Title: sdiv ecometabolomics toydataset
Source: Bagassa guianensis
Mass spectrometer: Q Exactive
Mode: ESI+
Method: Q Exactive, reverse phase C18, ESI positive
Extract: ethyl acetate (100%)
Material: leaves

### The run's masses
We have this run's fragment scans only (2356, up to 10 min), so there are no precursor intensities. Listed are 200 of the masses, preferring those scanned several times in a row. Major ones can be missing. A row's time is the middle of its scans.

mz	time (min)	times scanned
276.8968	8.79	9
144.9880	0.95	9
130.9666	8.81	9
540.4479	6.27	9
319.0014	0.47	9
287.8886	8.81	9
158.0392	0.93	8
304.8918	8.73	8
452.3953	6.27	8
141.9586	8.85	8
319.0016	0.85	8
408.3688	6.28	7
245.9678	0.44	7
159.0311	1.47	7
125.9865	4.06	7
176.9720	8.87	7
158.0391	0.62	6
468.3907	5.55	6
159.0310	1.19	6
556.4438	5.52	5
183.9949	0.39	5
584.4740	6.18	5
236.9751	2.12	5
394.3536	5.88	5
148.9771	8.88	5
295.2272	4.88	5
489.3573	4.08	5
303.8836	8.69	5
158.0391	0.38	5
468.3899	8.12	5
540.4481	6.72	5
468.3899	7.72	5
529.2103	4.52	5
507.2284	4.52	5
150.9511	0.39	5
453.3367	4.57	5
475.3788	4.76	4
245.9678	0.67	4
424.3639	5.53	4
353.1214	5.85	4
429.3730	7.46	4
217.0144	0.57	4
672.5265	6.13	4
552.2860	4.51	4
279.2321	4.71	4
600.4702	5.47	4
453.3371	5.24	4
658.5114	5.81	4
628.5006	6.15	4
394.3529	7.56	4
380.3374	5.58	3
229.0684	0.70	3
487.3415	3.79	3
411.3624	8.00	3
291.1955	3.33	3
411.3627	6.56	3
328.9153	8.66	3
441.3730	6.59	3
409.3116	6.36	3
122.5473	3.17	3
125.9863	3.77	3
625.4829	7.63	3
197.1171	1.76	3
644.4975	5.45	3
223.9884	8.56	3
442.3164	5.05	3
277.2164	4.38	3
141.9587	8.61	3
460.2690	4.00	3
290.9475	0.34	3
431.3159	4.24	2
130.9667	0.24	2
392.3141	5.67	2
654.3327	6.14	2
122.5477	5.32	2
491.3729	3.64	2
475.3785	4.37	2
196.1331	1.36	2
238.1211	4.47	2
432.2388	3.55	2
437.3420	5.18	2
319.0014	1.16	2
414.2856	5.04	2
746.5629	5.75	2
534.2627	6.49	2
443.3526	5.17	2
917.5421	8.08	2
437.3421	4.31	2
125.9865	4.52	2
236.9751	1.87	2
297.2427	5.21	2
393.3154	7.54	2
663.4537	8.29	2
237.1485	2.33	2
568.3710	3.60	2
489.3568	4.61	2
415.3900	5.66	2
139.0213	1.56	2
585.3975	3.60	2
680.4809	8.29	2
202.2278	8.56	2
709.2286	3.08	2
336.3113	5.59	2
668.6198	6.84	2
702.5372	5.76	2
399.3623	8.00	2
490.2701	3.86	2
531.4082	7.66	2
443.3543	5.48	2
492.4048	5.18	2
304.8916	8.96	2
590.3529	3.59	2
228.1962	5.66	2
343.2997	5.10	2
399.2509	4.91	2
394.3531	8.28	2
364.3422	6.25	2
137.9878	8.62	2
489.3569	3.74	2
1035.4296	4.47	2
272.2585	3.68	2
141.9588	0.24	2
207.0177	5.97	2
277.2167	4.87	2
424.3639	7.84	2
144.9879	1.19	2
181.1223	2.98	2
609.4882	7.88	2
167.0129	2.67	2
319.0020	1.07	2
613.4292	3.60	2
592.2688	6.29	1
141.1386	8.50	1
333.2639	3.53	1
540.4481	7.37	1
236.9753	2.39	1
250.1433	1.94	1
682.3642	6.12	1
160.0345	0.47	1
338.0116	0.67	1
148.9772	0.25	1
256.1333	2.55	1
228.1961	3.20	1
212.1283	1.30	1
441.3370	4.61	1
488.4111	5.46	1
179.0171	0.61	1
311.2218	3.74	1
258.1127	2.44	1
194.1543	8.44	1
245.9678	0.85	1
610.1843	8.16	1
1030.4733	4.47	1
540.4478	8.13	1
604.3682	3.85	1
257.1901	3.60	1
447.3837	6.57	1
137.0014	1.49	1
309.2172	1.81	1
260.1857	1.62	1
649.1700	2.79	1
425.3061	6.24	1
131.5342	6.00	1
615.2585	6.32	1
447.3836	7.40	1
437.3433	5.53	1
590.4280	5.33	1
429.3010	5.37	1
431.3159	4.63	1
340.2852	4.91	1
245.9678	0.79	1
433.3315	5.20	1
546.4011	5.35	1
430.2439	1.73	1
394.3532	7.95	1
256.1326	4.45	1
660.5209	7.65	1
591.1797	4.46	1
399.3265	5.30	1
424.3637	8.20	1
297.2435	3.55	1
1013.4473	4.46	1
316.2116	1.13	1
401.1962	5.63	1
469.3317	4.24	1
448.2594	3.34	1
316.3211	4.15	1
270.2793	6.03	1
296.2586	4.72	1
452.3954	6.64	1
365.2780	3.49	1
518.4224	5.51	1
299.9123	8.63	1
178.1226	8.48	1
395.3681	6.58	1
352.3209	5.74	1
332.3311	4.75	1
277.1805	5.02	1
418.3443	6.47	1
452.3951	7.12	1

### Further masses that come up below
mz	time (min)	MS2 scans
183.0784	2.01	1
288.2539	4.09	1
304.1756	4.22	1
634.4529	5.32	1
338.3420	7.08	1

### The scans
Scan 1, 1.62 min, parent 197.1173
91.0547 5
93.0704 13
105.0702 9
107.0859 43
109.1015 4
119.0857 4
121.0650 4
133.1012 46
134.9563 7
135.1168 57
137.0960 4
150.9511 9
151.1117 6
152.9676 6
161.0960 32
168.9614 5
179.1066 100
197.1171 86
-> Putatively Loliolide (C11H16O3, [M+H]+): OC1CC(C)(C)C2=CC(=O)OC2(C)C1 Stereochemistry is not determined. Belongs to Organoheterocyclic compounds > Benzofurans.
Fragment ions:
- m/z 91.0547 C7H7+
- m/z 93.0704 C7H9+
- m/z 105.0702 C8H9+ (loss of C3H8O3)
- m/z 107.0859 C8H11+ (loss of C3H6O3)
- m/z 109.1015 C8H13+ (loss of C3H4O3)
- m/z 119.0857 C9H11+ (loss of C2H6O3)
- m/z 121.0650 C8H9O+ (loss of C3H8O2)
- m/z 133.1012 C10H13+ (loss of CH2O2 + H2O)
- m/z 135.1168 C10H15+ (loss of CH2O3)
- m/z 137.0960 C9H13O+ (loss of C2H4O2)
- m/z 151.1117 C10H15O+ (loss of CH2O2)
- m/z 161.0960 C11H13O+ (loss of 2 H2O)
- m/z 179.1066 C11H15O2+ (loss of H2O)
- m/z 197.1171 C11H17O3+ (precursor)

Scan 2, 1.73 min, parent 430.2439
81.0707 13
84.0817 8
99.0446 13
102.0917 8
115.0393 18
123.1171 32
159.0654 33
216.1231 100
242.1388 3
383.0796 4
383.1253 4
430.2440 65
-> Likely COC(=O)CCC(=O)OCCN1C(C)(C)CC(OC(=O)CCC(=O)OC)CC1(C)C (C21H35NO8, [M+H]+). Class: Carboxylic acids and derivatives.
Fragment ions:
- m/z 81.0707 C6H9+
- m/z 84.0817 C5H10N+ tetrahydropyridinium (piperidine type)
- m/z 99.0446 C5H7O2+
- m/z 102.0917 C5H12NO+
- m/z 115.0393 C5H7O3+ (*C(=O)CCC(=O)OC)
- m/z 123.1171 C9H15+
- m/z 159.0654 C7H11O4+ (*CCOC(=O)CCC(=O)OC)
- m/z 216.1231 C10H18NO4+
- m/z 430.2440 C21H36NO8+ (precursor)
Possible structures for C21H35NO8 [M+H]+ (probability):
- COC(=O)CCC(=O)OCCN1C(C)(C)CC(OC(=O)CCC(=O)OC)CC1(C)C, p=77%
- none of these, p=23%

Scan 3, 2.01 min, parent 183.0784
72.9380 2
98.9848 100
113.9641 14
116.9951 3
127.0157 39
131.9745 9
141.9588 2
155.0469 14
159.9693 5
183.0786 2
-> C6H15O4P, seen as [M+H]+; assigned to Triethyl phosphate, CCOP(=O)(OCC)OCC. Class: Organic phosphoric acids and derivatives.
Fragment ions:
- m/z 98.9848 H4O4P+ (loss of C6H12)
- m/z 127.0157 C2H8O4P+ (loss of C4H8)
- m/z 155.0469 C4H12O4P+ (loss of C2H4)
- m/z 183.0786 C6H16O4P+ (precursor)
Possible structures for C6H15O4P [M+H]+ (probability):
- Triethyl phosphate, CCOP(=O)(OCC)OCC, p=97%
- none of these, p=3%

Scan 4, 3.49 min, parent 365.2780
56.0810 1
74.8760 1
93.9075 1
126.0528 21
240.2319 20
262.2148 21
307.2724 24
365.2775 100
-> Lauramidopropyl betaine, CCCCCCCCCCCC(=O)NCCC[N+](C)(C)CC(=O)[O-] or a close isomer (C19H38N2O3, [M+Na]+). Class: Carboxylic acids and derivatives.
Fragment ions:
- m/z 126.0528 C4H9NNaO2+
- m/z 262.2148 C15H29NNaO+
- m/z 307.2724 C17H36N2NaO+ (loss of C2H2O2)
- m/z 365.2775 C19H38N2NaO3+ (precursor)

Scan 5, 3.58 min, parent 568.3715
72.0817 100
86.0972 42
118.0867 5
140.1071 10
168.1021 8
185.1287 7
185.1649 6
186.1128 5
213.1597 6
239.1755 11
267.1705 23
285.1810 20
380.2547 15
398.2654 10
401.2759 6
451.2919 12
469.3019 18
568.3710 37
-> Tentatively CCCCC1CC(=O)NCC(=O)NC(C(C)C)C(=O)NC(CC(C)C)C(=O)NC(C)C(=O)NC(C(C)C)C(=O)O1 or a related isomer (C28H49N5O7, [M+H]+). Class: Peptidomimetics.
Fragment ions:
- m/z 72.0817 C4H10N+
- m/z 86.0972 C5H12N+
- m/z 118.0867 C5H12NO2+
- m/z 140.1071 C8H14NO+
- m/z 168.1021 C9H14NO2+
- m/z 185.1287 C9H17N2O2+
- m/z 185.1649 C10H21N2O+
- m/z 186.1128 C9H16NO3+
- m/z 213.1597 C11H21N2O2+
- m/z 239.1755 C13H23N2O2+
- m/z 267.1705 C14H23N2O3+
- m/z 380.2547 C20H34N3O4+
- m/z 398.2654 C20H36N3O5+
- m/z 401.2759 C19H37N4O5+
- m/z 451.2919 C23H39N4O5+
- m/z 469.3019 C23H41N4O6+ (loss of C5H9NO)
- m/z 568.3710 C28H50N5O7+ (precursor)

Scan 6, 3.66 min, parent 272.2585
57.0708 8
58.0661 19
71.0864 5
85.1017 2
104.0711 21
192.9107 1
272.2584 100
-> Likely 2-(Dodecyldimethylammonio)acetate, CCCCCCCCCCCC[N+](C)(C)CC(=O)[O-] or a close isomer (C16H33NO2, [M+H]+). Class: Carboxylic acids and derivatives.
Fragment ions:
- m/z 57.0708 C4H9+
- m/z 58.0661 C3H8N+
- m/z 71.0864 C5H11+
- m/z 85.1017 C6H13+
- m/z 104.0711 C4H10NO2+
- m/z 272.2584 C16H34NO2+ (precursor)

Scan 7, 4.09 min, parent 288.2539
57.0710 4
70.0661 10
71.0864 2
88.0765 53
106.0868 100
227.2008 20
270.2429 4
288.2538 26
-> Lauryl diethanolamide, C16H33NO3, [M+H]+, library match (level 2). SMILES C(CCCCCCC)CCCC(=O)N(CCO)CCO Chain, branch and double-bond positions are not determined. Belongs to Lipids and lipid-like molecules / Fatty Acyls.
Fragment ions:
- m/z 57.0710 C4H9+
- m/z 70.0661 C4H8N+
- m/z 71.0864 C5H11+
- m/z 88.0765 C4H10NO+
- m/z 106.0868 C4H12NO2+
- m/z 227.2008 C14H27O2+ (loss of C2H7NO)
- m/z 270.2429 C16H32NO2+ (loss of H2O)
- m/z 288.2538 C16H34NO3+ (precursor)

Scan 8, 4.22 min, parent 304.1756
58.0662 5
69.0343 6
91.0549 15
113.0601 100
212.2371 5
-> Likely C=C(C)C(=O)OCCOCCOCCOC(=O)C(=C)C (C14H22O6, [M+NH4]+). Class: Carboxylic acids and derivatives.
Fragment ions:
- m/z 69.0343 C4H5O+ (*C(=O)C(=C)C)
- m/z 91.0549 C7H7+
- m/z 113.0601 C6H9O2+ (*CCOC(=O)C(=C)C)
Possible structures for C14H22O6 [M+NH4]+ (probability):
- C=C(C)C(=O)OCCOCCOCCOC(=O)C(=C)C, p=75%
- none of these, p=25%

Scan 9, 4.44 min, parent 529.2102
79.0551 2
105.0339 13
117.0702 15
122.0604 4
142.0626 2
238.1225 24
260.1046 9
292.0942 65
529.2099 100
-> Neutral formula C32H30N2O4 ([M+Na]+); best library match Asperphenamate, SMILES O=C(NC(COC(=O)C(Cc1ccccc1)NC(=O)c1ccccc1)Cc1ccccc1)c1ccccc1. A positional isomer or stereoisomer could give the same spectrum. Compound class: Organic acids and derivatives > Carboxylic acids and derivatives.
Fragment ions:
- m/z 105.0339 C7H5O+ benzoyl
- m/z 117.0702 C9H9+
- m/z 122.0604 C7H8NO+ (*NC(=O)c1ccccc1)
- m/z 238.1225 C16H16NO+ (*CC(Cc1ccccc1)NC(=O)c1ccccc1)
- m/z 260.1046 C16H15NNaO+
- m/z 529.2099 C32H30N2NaO4+ (precursor)

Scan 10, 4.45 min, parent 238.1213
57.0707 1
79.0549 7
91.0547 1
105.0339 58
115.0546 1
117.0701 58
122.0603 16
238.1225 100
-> [M+H]+ of C16H15NO; best candidate, uncertain: N-(2,3-dihydro-1H-inden-2-yl)benzamide, O=C(NC1Cc2ccccc2C1)c1ccccc1.
Fragment ions:
- m/z 79.0549 C6H7+
- m/z 105.0339 C7H5O+
- m/z 117.0701 C9H9+
- m/z 122.0603 C7H8NO+
- m/z 238.1225 C16H16NO+ (precursor)
Possible structures for C16H15NO [M+H]+ (probability):
- N-(2,3-dihydro-1H-inden-2-yl)benzamide, O=C(NC1Cc2ccccc2C1)c1ccccc1, p=68%
- none of these, p=32%

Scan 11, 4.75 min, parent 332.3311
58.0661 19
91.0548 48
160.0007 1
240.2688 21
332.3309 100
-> Benzyl-dimethyl-tetradecylammonium, CCCCCCCCCCCCCC[N+](C)(C)Cc1ccccc1 or a close isomer (C23H42N, [M]+). Class: Benzene and substituted derivatives.
Fragment ions:
- m/z 58.0661 C3H8N+
- m/z 91.0548 C7H7+
- m/z 240.2688 C16H34N+ (loss of C7H8)
- m/z 332.3309 C23H42N+ (precursor)

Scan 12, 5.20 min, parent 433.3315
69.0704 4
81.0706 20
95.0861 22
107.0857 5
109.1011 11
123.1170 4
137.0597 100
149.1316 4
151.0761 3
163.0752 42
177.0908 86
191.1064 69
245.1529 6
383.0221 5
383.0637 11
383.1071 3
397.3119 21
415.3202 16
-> Tentatively Cc1cc(O)cc2c1OC(C)(CCCC(C)CCCC(C)CCCC(C)C(=O)O)CC2 or a related isomer (C27H44O4, [M+H]+). Class: Prenol lipids.
Fragment ions:
- m/z 81.0706 C6H9+
- m/z 95.0861 C7H11+
- m/z 107.0857 C8H11+
- m/z 109.1011 C8H13+
- m/z 123.1170 C9H15+
- m/z 137.0597 C8H9O2+
- m/z 163.0752 C10H11O2+
- m/z 177.0908 C11H13O2+
- m/z 191.1064 C12H15O2+
- m/z 397.3119 C27H41O2+ (loss of 2 H2O)

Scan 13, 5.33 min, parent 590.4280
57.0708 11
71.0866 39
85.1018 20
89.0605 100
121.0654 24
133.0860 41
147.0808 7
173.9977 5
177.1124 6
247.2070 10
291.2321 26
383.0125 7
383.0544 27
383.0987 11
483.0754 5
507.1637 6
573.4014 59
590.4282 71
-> Tentatively CCCCCCCCCc1ccc(OCCOCCOCCOCCOCCOCCOCCOCCO)cc1 or a related isomer (C31H56O9, [M+NH4]+). Class: Phenol ethers.
Fragment ions:
- m/z 57.0708 C4H9+
- m/z 71.0866 C5H11+
- m/z 85.1018 C6H13+
- m/z 121.0654 C8H9O+
- m/z 147.0808 C10H11O+
- m/z 247.2070 C17H27O+
- m/z 291.2321 C19H31O2+
- m/z 573.4014 C31H57O9+ (loss of NH3)
- m/z 590.4282 C31H60NO9+ (precursor)
Possible structures for C31H56O9 [M+NH4]+ (probability):
- CCCCCCCCCc1ccc(OCCOCCOCCOCCOCCOCCOCCOCCO)cc1, p=42%
- CCCCCCC(C)(C)c1ccc(OCCOCCOCCOCCOCCOCCOCCOCCO)cc1, p=7%
- CCC(C)CCC(CC)c1ccc(OCCOCCOCCOCCOCCOCCOCCOCCO)cc1, p=3%
- none of these, p=48%

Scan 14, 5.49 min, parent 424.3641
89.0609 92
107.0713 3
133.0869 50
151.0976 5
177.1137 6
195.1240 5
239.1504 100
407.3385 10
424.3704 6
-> Likely Laureth-5, CCCCCCCCCCCCOCCOCCOCCOCCOCCO or a close isomer (C22H46O6, [M+NH4]+). Class: Organooxygen compounds.
Fragment ions:
- m/z 151.0976 C6H15O4+
- m/z 195.1240 C8H19O5+
- m/z 239.1504 C10H23O6+
- m/z 407.3385 C22H47O6+ (loss of NH3)
Possible structures for C22H46O6 [M+NH4]+ (probability):
- Laureth-5, CCCCCCCCCCCCOCCOCCOCCOCCOCCO, p=24%
- CCCCCCCCCCC(C)OCCOCCOCCOCCOCCO, p=17%
- CCCCCCCCCC(CC)OCCOCCOCCOCCOCCO, p=9%
- CCCCCCCC(CCCC)OCCOCCOCCOCCOCCO, p=4%
- none of these, p=46%

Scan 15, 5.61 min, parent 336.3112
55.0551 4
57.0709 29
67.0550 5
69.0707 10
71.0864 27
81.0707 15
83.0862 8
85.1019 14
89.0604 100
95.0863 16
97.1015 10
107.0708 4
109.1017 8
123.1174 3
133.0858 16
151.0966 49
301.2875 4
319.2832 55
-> Likely Triethylene Glycol Monododecyl Ether, CCCCCCCCCCCCOCCOCCOCCO or a close isomer (C18H38O4, [M+NH4]+). Class: Organooxygen compounds.
Fragment ions:
- m/z 57.0709 C4H9+
- m/z 67.0550 C5H7+
- m/z 69.0707 C5H9+
- m/z 71.0864 C5H11+
- m/z 81.0707 C6H9+
- m/z 83.0862 C6H11+
- m/z 85.1019 C6H13+
- m/z 95.0863 C7H11+
- m/z 97.1015 C7H13+
- m/z 107.0708 C4H11O3+
- m/z 109.1017 C8H13+
- m/z 151.0966 C6H15O4+

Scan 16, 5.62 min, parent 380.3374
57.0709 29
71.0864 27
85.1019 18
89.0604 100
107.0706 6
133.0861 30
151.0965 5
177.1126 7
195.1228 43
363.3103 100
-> Likely 3,6,9,12-Tetraoxatetracosan-1-ol, CCCCCCCCCCCCOCCOCCOCCOCCO or a close isomer (C20H42O5, [M+NH4]+). Class: Organooxygen compounds.
Fragment ions:
- m/z 57.0709 C4H9+
- m/z 71.0864 C5H11+
- m/z 85.1019 C6H13+
- m/z 107.0706 C4H11O3+
- m/z 151.0965 C6H15O4+
- m/z 195.1228 C8H19O5+
- m/z 363.3103 C20H43O5+ (loss of NH3)

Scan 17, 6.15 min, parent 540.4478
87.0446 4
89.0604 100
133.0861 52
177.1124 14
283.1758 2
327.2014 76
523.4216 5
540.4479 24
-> Tentatively CCCCCCCCCCCCCCOCCOCCOCCOCCOCCOCCOCCO or a related isomer (C28H58O8, [M+NH4]+). Class: Organooxygen compounds.
Fragment ions:
- m/z 87.0446 C4H7O2+
- m/z 327.2014 C14H31O8+
- m/z 523.4216 C28H59O8+ (loss of NH3)
- m/z 540.4479 C28H62NO8+ (precursor)

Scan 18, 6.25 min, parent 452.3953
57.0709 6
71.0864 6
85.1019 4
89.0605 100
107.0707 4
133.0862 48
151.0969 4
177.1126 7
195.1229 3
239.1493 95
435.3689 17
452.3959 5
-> Likely CCCCCCCCCCCCCCOCCOCCOCCOCCOCCO or a close isomer (C24H50O6, [M+NH4]+). Class: Organooxygen compounds.
Fragment ions:
- m/z 57.0709 C4H9+
- m/z 71.0864 C5H11+
- m/z 85.1019 C6H13+
- m/z 239.1493 C10H23O6+
- m/z 435.3689 C24H51O6+ (loss of NH3)
- m/z 452.3959 C24H54NO6+ (precursor)

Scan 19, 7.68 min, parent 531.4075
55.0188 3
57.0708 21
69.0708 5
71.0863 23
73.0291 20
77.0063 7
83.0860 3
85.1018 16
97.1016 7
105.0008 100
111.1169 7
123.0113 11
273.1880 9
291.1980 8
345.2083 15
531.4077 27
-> Level 3: C30H58O5S | [M+H]+ | CCCCCCCCCCCCOC(=O)CCSCCC(=O)OCCCCCCC(O)CCCCC or isomer The spectrum does not place double bonds or branches. Class: Organic acids and derivatives > Carboxylic acids and derivatives.
Fragment ions:
- m/z 71.0863 C5H11+
- m/z 73.0291 C3H5O2+
- m/z 77.0063 C2H5OS+
- m/z 83.0860 C6H11+
- m/z 85.1018 C6H13+
- m/z 97.1016 C7H13+
- m/z 105.0008 C3H5O2S+
- m/z 111.1169 C8H15+
- m/z 123.0113 C3H7O3S+
- m/z 291.1980 C18H27O3+
- m/z 531.4077 C30H59O5S+ (precursor)

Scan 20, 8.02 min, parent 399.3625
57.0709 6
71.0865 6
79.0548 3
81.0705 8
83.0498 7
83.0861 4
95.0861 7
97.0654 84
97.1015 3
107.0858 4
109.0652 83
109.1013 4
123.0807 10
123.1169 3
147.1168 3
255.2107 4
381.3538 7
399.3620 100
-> [M+H]+ of C28H46O; best candidate, uncertain: campest-4-en-3-one, CC(C)C(C)CCC(C)C1CCC2C3CCC4=CC(=O)CCC4(C)C3CCC12C. Class: Steroids and steroid derivatives.
Fragment ions:
- m/z 57.0709 C4H9+
- m/z 71.0865 C5H11+
- m/z 79.0548 C6H7+
- m/z 81.0705 C6H9+
- m/z 83.0498 C5H7O+
- m/z 83.0861 C6H11+
- m/z 95.0861 C7H11+
- m/z 97.0654 C6H9O+
- m/z 107.0858 C8H11+
- m/z 109.0652 C7H9O+
- m/z 109.1013 C8H13+
- m/z 123.0807 C8H11O+
- m/z 255.2107 C19H27+
- m/z 381.3538 C28H45+ (loss of H2O)
- m/z 399.3620 C28H47O+ (precursor)
Possible structures for C28H46O [M+H]+ (probability):
- campest-4-en-3-one, CC(C)C(C)CCC(C)C1CCC2C3CCC4=CC(=O)CCC4(C)C3CCC12C, p=70%
- CCC(C)CCCC(C)C1CCC2C3CCC4=CC(=O)CCC4(C)C3CCC12C, p=3%
- none of these, p=27%

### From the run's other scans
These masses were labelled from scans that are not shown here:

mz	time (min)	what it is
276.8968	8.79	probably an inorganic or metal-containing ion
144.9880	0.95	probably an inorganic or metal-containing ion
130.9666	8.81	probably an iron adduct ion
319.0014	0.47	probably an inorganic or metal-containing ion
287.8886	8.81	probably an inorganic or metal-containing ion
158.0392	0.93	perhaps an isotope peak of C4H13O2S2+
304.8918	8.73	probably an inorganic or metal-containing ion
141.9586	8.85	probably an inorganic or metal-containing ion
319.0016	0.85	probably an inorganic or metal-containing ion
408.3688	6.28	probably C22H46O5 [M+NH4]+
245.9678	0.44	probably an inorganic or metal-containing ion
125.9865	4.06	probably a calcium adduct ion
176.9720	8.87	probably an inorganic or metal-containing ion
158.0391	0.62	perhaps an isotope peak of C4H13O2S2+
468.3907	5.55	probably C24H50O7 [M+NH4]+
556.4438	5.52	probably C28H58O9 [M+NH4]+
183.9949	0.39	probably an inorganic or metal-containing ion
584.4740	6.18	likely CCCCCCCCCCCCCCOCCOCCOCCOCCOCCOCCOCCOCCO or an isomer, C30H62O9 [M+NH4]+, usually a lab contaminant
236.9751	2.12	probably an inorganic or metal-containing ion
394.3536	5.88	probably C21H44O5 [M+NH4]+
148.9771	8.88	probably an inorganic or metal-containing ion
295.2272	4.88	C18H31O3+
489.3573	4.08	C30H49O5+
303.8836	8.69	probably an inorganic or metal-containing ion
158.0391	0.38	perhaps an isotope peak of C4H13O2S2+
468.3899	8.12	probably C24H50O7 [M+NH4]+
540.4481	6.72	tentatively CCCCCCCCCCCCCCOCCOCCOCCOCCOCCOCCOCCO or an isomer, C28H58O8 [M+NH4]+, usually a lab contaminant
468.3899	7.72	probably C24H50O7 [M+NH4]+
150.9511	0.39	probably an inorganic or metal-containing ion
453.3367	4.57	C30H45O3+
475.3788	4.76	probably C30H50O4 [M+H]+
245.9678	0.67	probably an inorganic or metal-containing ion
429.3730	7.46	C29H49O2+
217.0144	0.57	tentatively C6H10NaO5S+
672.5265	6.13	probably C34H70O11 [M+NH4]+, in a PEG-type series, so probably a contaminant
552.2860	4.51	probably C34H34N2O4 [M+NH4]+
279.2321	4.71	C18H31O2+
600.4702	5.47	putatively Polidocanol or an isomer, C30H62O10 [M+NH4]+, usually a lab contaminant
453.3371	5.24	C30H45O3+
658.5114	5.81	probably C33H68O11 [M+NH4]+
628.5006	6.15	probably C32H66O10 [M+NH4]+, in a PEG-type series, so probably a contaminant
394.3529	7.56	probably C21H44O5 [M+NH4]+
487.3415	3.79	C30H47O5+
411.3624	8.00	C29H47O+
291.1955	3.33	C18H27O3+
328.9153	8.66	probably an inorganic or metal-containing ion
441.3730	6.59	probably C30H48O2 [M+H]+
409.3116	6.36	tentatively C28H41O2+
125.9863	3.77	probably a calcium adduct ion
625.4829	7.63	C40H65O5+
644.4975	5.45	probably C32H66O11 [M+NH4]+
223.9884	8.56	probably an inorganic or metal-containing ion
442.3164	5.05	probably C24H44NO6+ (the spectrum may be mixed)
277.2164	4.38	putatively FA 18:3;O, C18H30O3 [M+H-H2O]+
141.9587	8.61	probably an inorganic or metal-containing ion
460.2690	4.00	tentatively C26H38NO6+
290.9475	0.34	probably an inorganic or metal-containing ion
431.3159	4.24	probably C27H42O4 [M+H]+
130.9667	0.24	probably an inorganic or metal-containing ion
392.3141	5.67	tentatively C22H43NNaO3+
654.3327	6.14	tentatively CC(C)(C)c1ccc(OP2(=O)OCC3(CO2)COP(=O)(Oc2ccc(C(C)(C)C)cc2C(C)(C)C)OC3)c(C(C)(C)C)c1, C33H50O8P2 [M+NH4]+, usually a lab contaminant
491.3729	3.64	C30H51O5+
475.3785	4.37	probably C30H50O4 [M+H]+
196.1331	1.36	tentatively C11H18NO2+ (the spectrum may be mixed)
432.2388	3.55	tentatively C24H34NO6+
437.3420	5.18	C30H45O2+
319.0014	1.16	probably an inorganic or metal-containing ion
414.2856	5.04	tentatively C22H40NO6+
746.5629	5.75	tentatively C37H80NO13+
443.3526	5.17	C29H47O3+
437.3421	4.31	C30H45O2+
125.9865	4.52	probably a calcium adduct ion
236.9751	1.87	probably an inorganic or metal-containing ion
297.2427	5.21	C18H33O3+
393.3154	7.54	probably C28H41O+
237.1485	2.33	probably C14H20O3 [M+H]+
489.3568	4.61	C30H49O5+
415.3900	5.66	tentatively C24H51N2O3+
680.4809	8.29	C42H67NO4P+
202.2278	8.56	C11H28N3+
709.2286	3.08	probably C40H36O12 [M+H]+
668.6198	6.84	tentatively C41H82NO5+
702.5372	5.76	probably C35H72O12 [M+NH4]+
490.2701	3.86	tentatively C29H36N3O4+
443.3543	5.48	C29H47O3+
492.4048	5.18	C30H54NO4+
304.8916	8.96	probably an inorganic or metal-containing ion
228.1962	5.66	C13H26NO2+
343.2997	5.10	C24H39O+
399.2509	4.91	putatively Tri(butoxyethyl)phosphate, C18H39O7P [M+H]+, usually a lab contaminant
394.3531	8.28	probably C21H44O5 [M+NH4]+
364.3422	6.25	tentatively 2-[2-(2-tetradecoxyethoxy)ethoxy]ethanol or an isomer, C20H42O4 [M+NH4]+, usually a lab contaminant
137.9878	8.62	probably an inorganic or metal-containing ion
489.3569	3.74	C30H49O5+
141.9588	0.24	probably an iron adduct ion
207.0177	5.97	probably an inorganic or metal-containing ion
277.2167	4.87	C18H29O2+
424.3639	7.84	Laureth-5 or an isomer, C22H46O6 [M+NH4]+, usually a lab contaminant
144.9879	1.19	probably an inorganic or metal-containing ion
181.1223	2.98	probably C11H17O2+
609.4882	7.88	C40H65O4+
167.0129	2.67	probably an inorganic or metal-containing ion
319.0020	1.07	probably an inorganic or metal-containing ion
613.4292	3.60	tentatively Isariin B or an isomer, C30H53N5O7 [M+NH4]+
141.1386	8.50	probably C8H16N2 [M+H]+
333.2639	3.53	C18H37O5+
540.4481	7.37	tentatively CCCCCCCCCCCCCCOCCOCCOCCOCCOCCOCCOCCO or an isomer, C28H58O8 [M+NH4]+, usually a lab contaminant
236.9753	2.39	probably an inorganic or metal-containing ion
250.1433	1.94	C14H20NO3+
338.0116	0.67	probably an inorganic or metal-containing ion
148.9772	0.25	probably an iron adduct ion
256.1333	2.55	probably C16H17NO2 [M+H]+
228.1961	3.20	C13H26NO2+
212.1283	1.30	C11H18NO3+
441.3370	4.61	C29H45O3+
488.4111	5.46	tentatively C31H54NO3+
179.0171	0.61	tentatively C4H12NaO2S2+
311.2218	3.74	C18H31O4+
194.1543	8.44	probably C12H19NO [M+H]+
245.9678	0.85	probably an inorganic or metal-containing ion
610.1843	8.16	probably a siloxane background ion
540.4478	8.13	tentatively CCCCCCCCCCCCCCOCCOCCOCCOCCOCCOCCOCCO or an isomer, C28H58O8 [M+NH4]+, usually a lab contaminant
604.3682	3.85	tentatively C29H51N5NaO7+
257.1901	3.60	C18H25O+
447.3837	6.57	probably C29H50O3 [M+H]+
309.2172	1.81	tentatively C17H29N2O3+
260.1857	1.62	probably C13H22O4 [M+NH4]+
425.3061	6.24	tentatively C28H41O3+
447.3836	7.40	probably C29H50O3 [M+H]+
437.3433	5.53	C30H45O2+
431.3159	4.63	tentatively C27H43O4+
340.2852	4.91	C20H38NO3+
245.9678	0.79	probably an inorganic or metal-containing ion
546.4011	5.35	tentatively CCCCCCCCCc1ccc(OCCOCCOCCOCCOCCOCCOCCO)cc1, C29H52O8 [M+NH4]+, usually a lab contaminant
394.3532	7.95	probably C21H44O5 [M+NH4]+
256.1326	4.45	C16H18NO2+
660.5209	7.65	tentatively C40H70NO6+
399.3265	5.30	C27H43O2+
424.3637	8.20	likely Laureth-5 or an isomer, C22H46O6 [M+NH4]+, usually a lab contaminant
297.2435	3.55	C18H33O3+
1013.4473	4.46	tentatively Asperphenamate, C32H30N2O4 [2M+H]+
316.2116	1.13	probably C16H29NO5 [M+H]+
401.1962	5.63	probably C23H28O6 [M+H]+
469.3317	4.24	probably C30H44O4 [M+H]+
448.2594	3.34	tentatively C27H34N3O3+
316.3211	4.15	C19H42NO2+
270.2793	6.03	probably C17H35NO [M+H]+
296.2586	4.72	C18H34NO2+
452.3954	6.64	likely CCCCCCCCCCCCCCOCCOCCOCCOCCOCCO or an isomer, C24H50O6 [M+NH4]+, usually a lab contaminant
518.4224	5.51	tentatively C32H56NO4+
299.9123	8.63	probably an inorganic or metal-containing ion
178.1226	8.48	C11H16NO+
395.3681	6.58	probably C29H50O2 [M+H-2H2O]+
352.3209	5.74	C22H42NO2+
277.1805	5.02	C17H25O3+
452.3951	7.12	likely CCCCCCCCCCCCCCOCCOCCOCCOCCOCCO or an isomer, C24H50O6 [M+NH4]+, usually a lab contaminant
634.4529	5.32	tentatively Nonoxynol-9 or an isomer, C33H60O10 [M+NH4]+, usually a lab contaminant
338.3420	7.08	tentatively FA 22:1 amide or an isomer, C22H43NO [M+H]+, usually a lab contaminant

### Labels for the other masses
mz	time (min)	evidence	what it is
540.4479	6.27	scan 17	tentatively CCCCCCCCCCCCCCOCCOCCOCCOCCOCCOCCOCCO or an isomer, C28H58O8 [M+NH4]+, usually a lab contaminant
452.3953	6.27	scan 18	likely CCCCCCCCCCCCCCOCCOCCOCCOCCOCCO or an isomer, C24H50O6 [M+NH4]+, usually a lab contaminant
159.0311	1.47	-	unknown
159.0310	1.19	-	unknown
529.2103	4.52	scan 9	putatively Asperphenamate, C32H30N2O4 [M+Na]+
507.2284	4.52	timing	probably [M+H]+ of the molecule that gives 529.2103 (putatively Asperphenamate)
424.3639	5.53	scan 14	likely Laureth-5 or an isomer, C22H46O6 [M+NH4]+, usually a lab contaminant
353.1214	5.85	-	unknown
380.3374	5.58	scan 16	likely 3,6,9,12-Tetraoxatetracosan-1-ol or an isomer, C20H42O5 [M+NH4]+, usually a lab contaminant
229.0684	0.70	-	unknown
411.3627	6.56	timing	probably [M+H-2H2O]+ of the molecule that gives 447.3837 (C29H50O3)
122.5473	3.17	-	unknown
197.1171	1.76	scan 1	putatively Loliolide, C11H16O3 [M+H]+
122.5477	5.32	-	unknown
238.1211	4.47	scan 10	tentatively N-(2,3-dihydro-1H-inden-2-yl)benzamide, C16H15NO [M+H]+
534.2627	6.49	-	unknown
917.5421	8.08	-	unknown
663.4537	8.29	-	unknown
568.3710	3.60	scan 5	tentatively CCCCC1CC(=O)NCC(=O)NC(C(C)C)C(=O)NC(CC(C)C)C(=O)NC(C)C(=O)NC(C(C)C)C(=O)O1 or an isomer, C28H49N5O7 [M+H]+
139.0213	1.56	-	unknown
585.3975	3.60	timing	probably [M+NH4]+ of the molecule that gives 568.3710 (C28H49N5O7)
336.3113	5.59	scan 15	likely Triethylene Glycol Monododecyl Ether or an isomer, C18H38O4 [M+NH4]+, usually a lab contaminant
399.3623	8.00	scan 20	tentatively campest-4-en-3-one, C28H46O [M+H]+
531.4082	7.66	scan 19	tentatively CCCCCCCCCCCCOC(=O)CCSCCC(=O)OCCCCCCC(O)CCCCC or an isomer, C30H58O5S [M+H]+, usually a lab contaminant
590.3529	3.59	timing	probably [M+Na]+ of the molecule that gives 568.3710 (C28H49N5O7)
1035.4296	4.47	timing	probably [2M+Na]+ of the molecule that gives 529.2103 (putatively Asperphenamate)
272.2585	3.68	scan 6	likely 2-(Dodecyldimethylammonio)acetate or an isomer, C16H33NO2 [M+H]+, usually a lab contaminant
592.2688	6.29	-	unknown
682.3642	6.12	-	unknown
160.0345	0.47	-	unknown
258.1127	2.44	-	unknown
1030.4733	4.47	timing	probably [2M+NH4]+ of the molecule that gives 1013.4473 (tentatively Asperphenamate)
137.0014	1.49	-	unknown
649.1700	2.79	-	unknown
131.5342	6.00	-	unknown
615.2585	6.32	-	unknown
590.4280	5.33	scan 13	tentatively CCCCCCCCCc1ccc(OCCOCCOCCOCCOCCOCCOCCOCCO)cc1 or an isomer, C31H56O9 [M+NH4]+, usually a lab contaminant
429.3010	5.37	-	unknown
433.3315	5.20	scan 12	tentatively Cc1cc(O)cc2c1OC(C)(CCCC(C)CCCC(C)CCCC(C)C(=O)O)CC2 or an isomer, C27H44O4 [M+H]+
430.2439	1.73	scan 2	likely COC(=O)CCC(=O)OCCN1C(C)(C)CC(OC(=O)CCC(=O)OC)CC1(C)C, C21H35NO8 [M+H]+, usually a lab contaminant
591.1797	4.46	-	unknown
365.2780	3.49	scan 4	Lauramidopropyl betaine or an isomer, C19H38N2O3 [M+Na]+, usually a lab contaminant
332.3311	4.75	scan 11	Benzyl-dimethyl-tetradecylammonium or an isomer, C23H42N [M]+, usually a lab contaminant
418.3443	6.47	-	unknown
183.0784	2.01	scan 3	Triethyl phosphate, C6H15O4P [M+H]+, usually a lab contaminant
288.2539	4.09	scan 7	putatively Lauryl diethanolamide or an isomer, C16H33NO3 [M+H]+, usually a lab contaminant
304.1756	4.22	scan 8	likely C=C(C)C(=O)OCCOCCOCCOC(=O)C(=C)C, C14H22O6 [M+NH4]+, usually a lab contaminant

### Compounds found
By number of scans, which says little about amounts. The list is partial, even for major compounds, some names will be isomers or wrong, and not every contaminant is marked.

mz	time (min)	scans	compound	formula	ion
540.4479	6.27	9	tentatively CCCCCCCCCCCCCCOCCOCCOCCOCCOCCOCCOCCO or an isomer, usually a lab contaminant	C28H58O8	[M+NH4]+
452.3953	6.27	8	likely CCCCCCCCCCCCCCOCCOCCOCCOCCOCCO or an isomer, usually a lab contaminant	C24H50O6	[M+NH4]+
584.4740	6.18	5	likely CCCCCCCCCCCCCCOCCOCCOCCOCCOCCOCCOCCOCCO or an isomer, usually a lab contaminant	C30H62O9	[M+NH4]+
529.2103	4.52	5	putatively Asperphenamate	C32H30N2O4	[M+Na]+
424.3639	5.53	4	likely Laureth-5 or an isomer, usually a lab contaminant	C22H46O6	[M+NH4]+
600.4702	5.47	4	putatively Polidocanol or an isomer, usually a lab contaminant	C30H62O10	[M+NH4]+
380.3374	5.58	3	likely 3,6,9,12-Tetraoxatetracosan-1-ol or an isomer, usually a lab contaminant	C20H42O5	[M+NH4]+
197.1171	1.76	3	putatively Loliolide	C11H16O3	[M+H]+
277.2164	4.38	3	putatively FA 18:3;O	C18H30O3	[M+H-H2O]+
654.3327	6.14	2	tentatively CC(C)(C)c1ccc(OP2(=O)OCC3(CO2)COP(=O)(Oc2ccc(C(C)(C)C)cc2C(C)(C)C)OC3)c(C(C)(C)C)c1, usually a lab contaminant	C33H50O8P2	[M+NH4]+
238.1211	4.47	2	tentatively N-(2,3-dihydro-1H-inden-2-yl)benzamide	C16H15NO	[M+H]+
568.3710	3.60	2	tentatively CCCCC1CC(=O)NCC(=O)NC(C(C)C)C(=O)NC(CC(C)C)C(=O)NC(C)C(=O)NC(C(C)C)C(=O)O1 or an isomer	C28H49N5O7	[M+H]+
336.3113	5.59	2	likely Triethylene Glycol Monododecyl Ether or an isomer, usually a lab contaminant	C18H38O4	[M+NH4]+
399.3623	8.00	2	tentatively campest-4-en-3-one	C28H46O	[M+H]+
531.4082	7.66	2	tentatively CCCCCCCCCCCCOC(=O)CCSCCC(=O)OCCCCCCC(O)CCCCC or an isomer, usually a lab contaminant	C30H58O5S	[M+H]+
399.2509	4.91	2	putatively Tri(butoxyethyl)phosphate, usually a lab contaminant	C18H39O7P	[M+H]+
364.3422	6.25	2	tentatively 2-[2-(2-tetradecoxyethoxy)ethoxy]ethanol or an isomer, usually a lab contaminant	C20H42O4	[M+NH4]+
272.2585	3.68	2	likely 2-(Dodecyldimethylammonio)acetate or an isomer, usually a lab contaminant	C16H33NO2	[M+H]+
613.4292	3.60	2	tentatively Isariin B or an isomer	C30H53N5O7	[M+NH4]+
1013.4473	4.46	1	tentatively Asperphenamate	C32H30N2O4	[2M+H]+
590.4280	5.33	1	tentatively CCCCCCCCCc1ccc(OCCOCCOCCOCCOCCOCCOCCOCCO)cc1 or an isomer, usually a lab contaminant	C31H56O9	[M+NH4]+
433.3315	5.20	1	tentatively Cc1cc(O)cc2c1OC(C)(CCCC(C)CCCC(C)CCCC(C)C(=O)O)CC2 or an isomer	C27H44O4	[M+H]+
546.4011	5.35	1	tentatively CCCCCCCCCc1ccc(OCCOCCOCCOCCOCCOCCOCCO)cc1, usually a lab contaminant	C29H52O8	[M+NH4]+
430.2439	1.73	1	likely COC(=O)CCC(=O)OCCN1C(C)(C)CC(OC(=O)CCC(=O)OC)CC1(C)C, usually a lab contaminant	C21H35NO8	[M+H]+
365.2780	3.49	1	Lauramidopropyl betaine or an isomer, usually a lab contaminant	C19H38N2O3	[M+Na]+
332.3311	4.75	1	Benzyl-dimethyl-tetradecylammonium or an isomer, usually a lab contaminant	C23H42N	[M]+
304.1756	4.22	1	likely C=C(C)C(=O)OCCOCCOCCOC(=O)C(=C)C, usually a lab contaminant	C14H22O6	[M+NH4]+
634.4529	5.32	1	tentatively Nonoxynol-9 or an isomer, usually a lab contaminant	C33H60O10	[M+NH4]+
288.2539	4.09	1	putatively Lauryl diethanolamide or an isomer, usually a lab contaminant	C16H33NO3	[M+H]+
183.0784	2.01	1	Triethyl phosphate, usually a lab contaminant	C6H15O4P	[M+H]+
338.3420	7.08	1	tentatively FA 22:1 amide or an isomer, usually a lab contaminant	C22H43NO	[M+H]+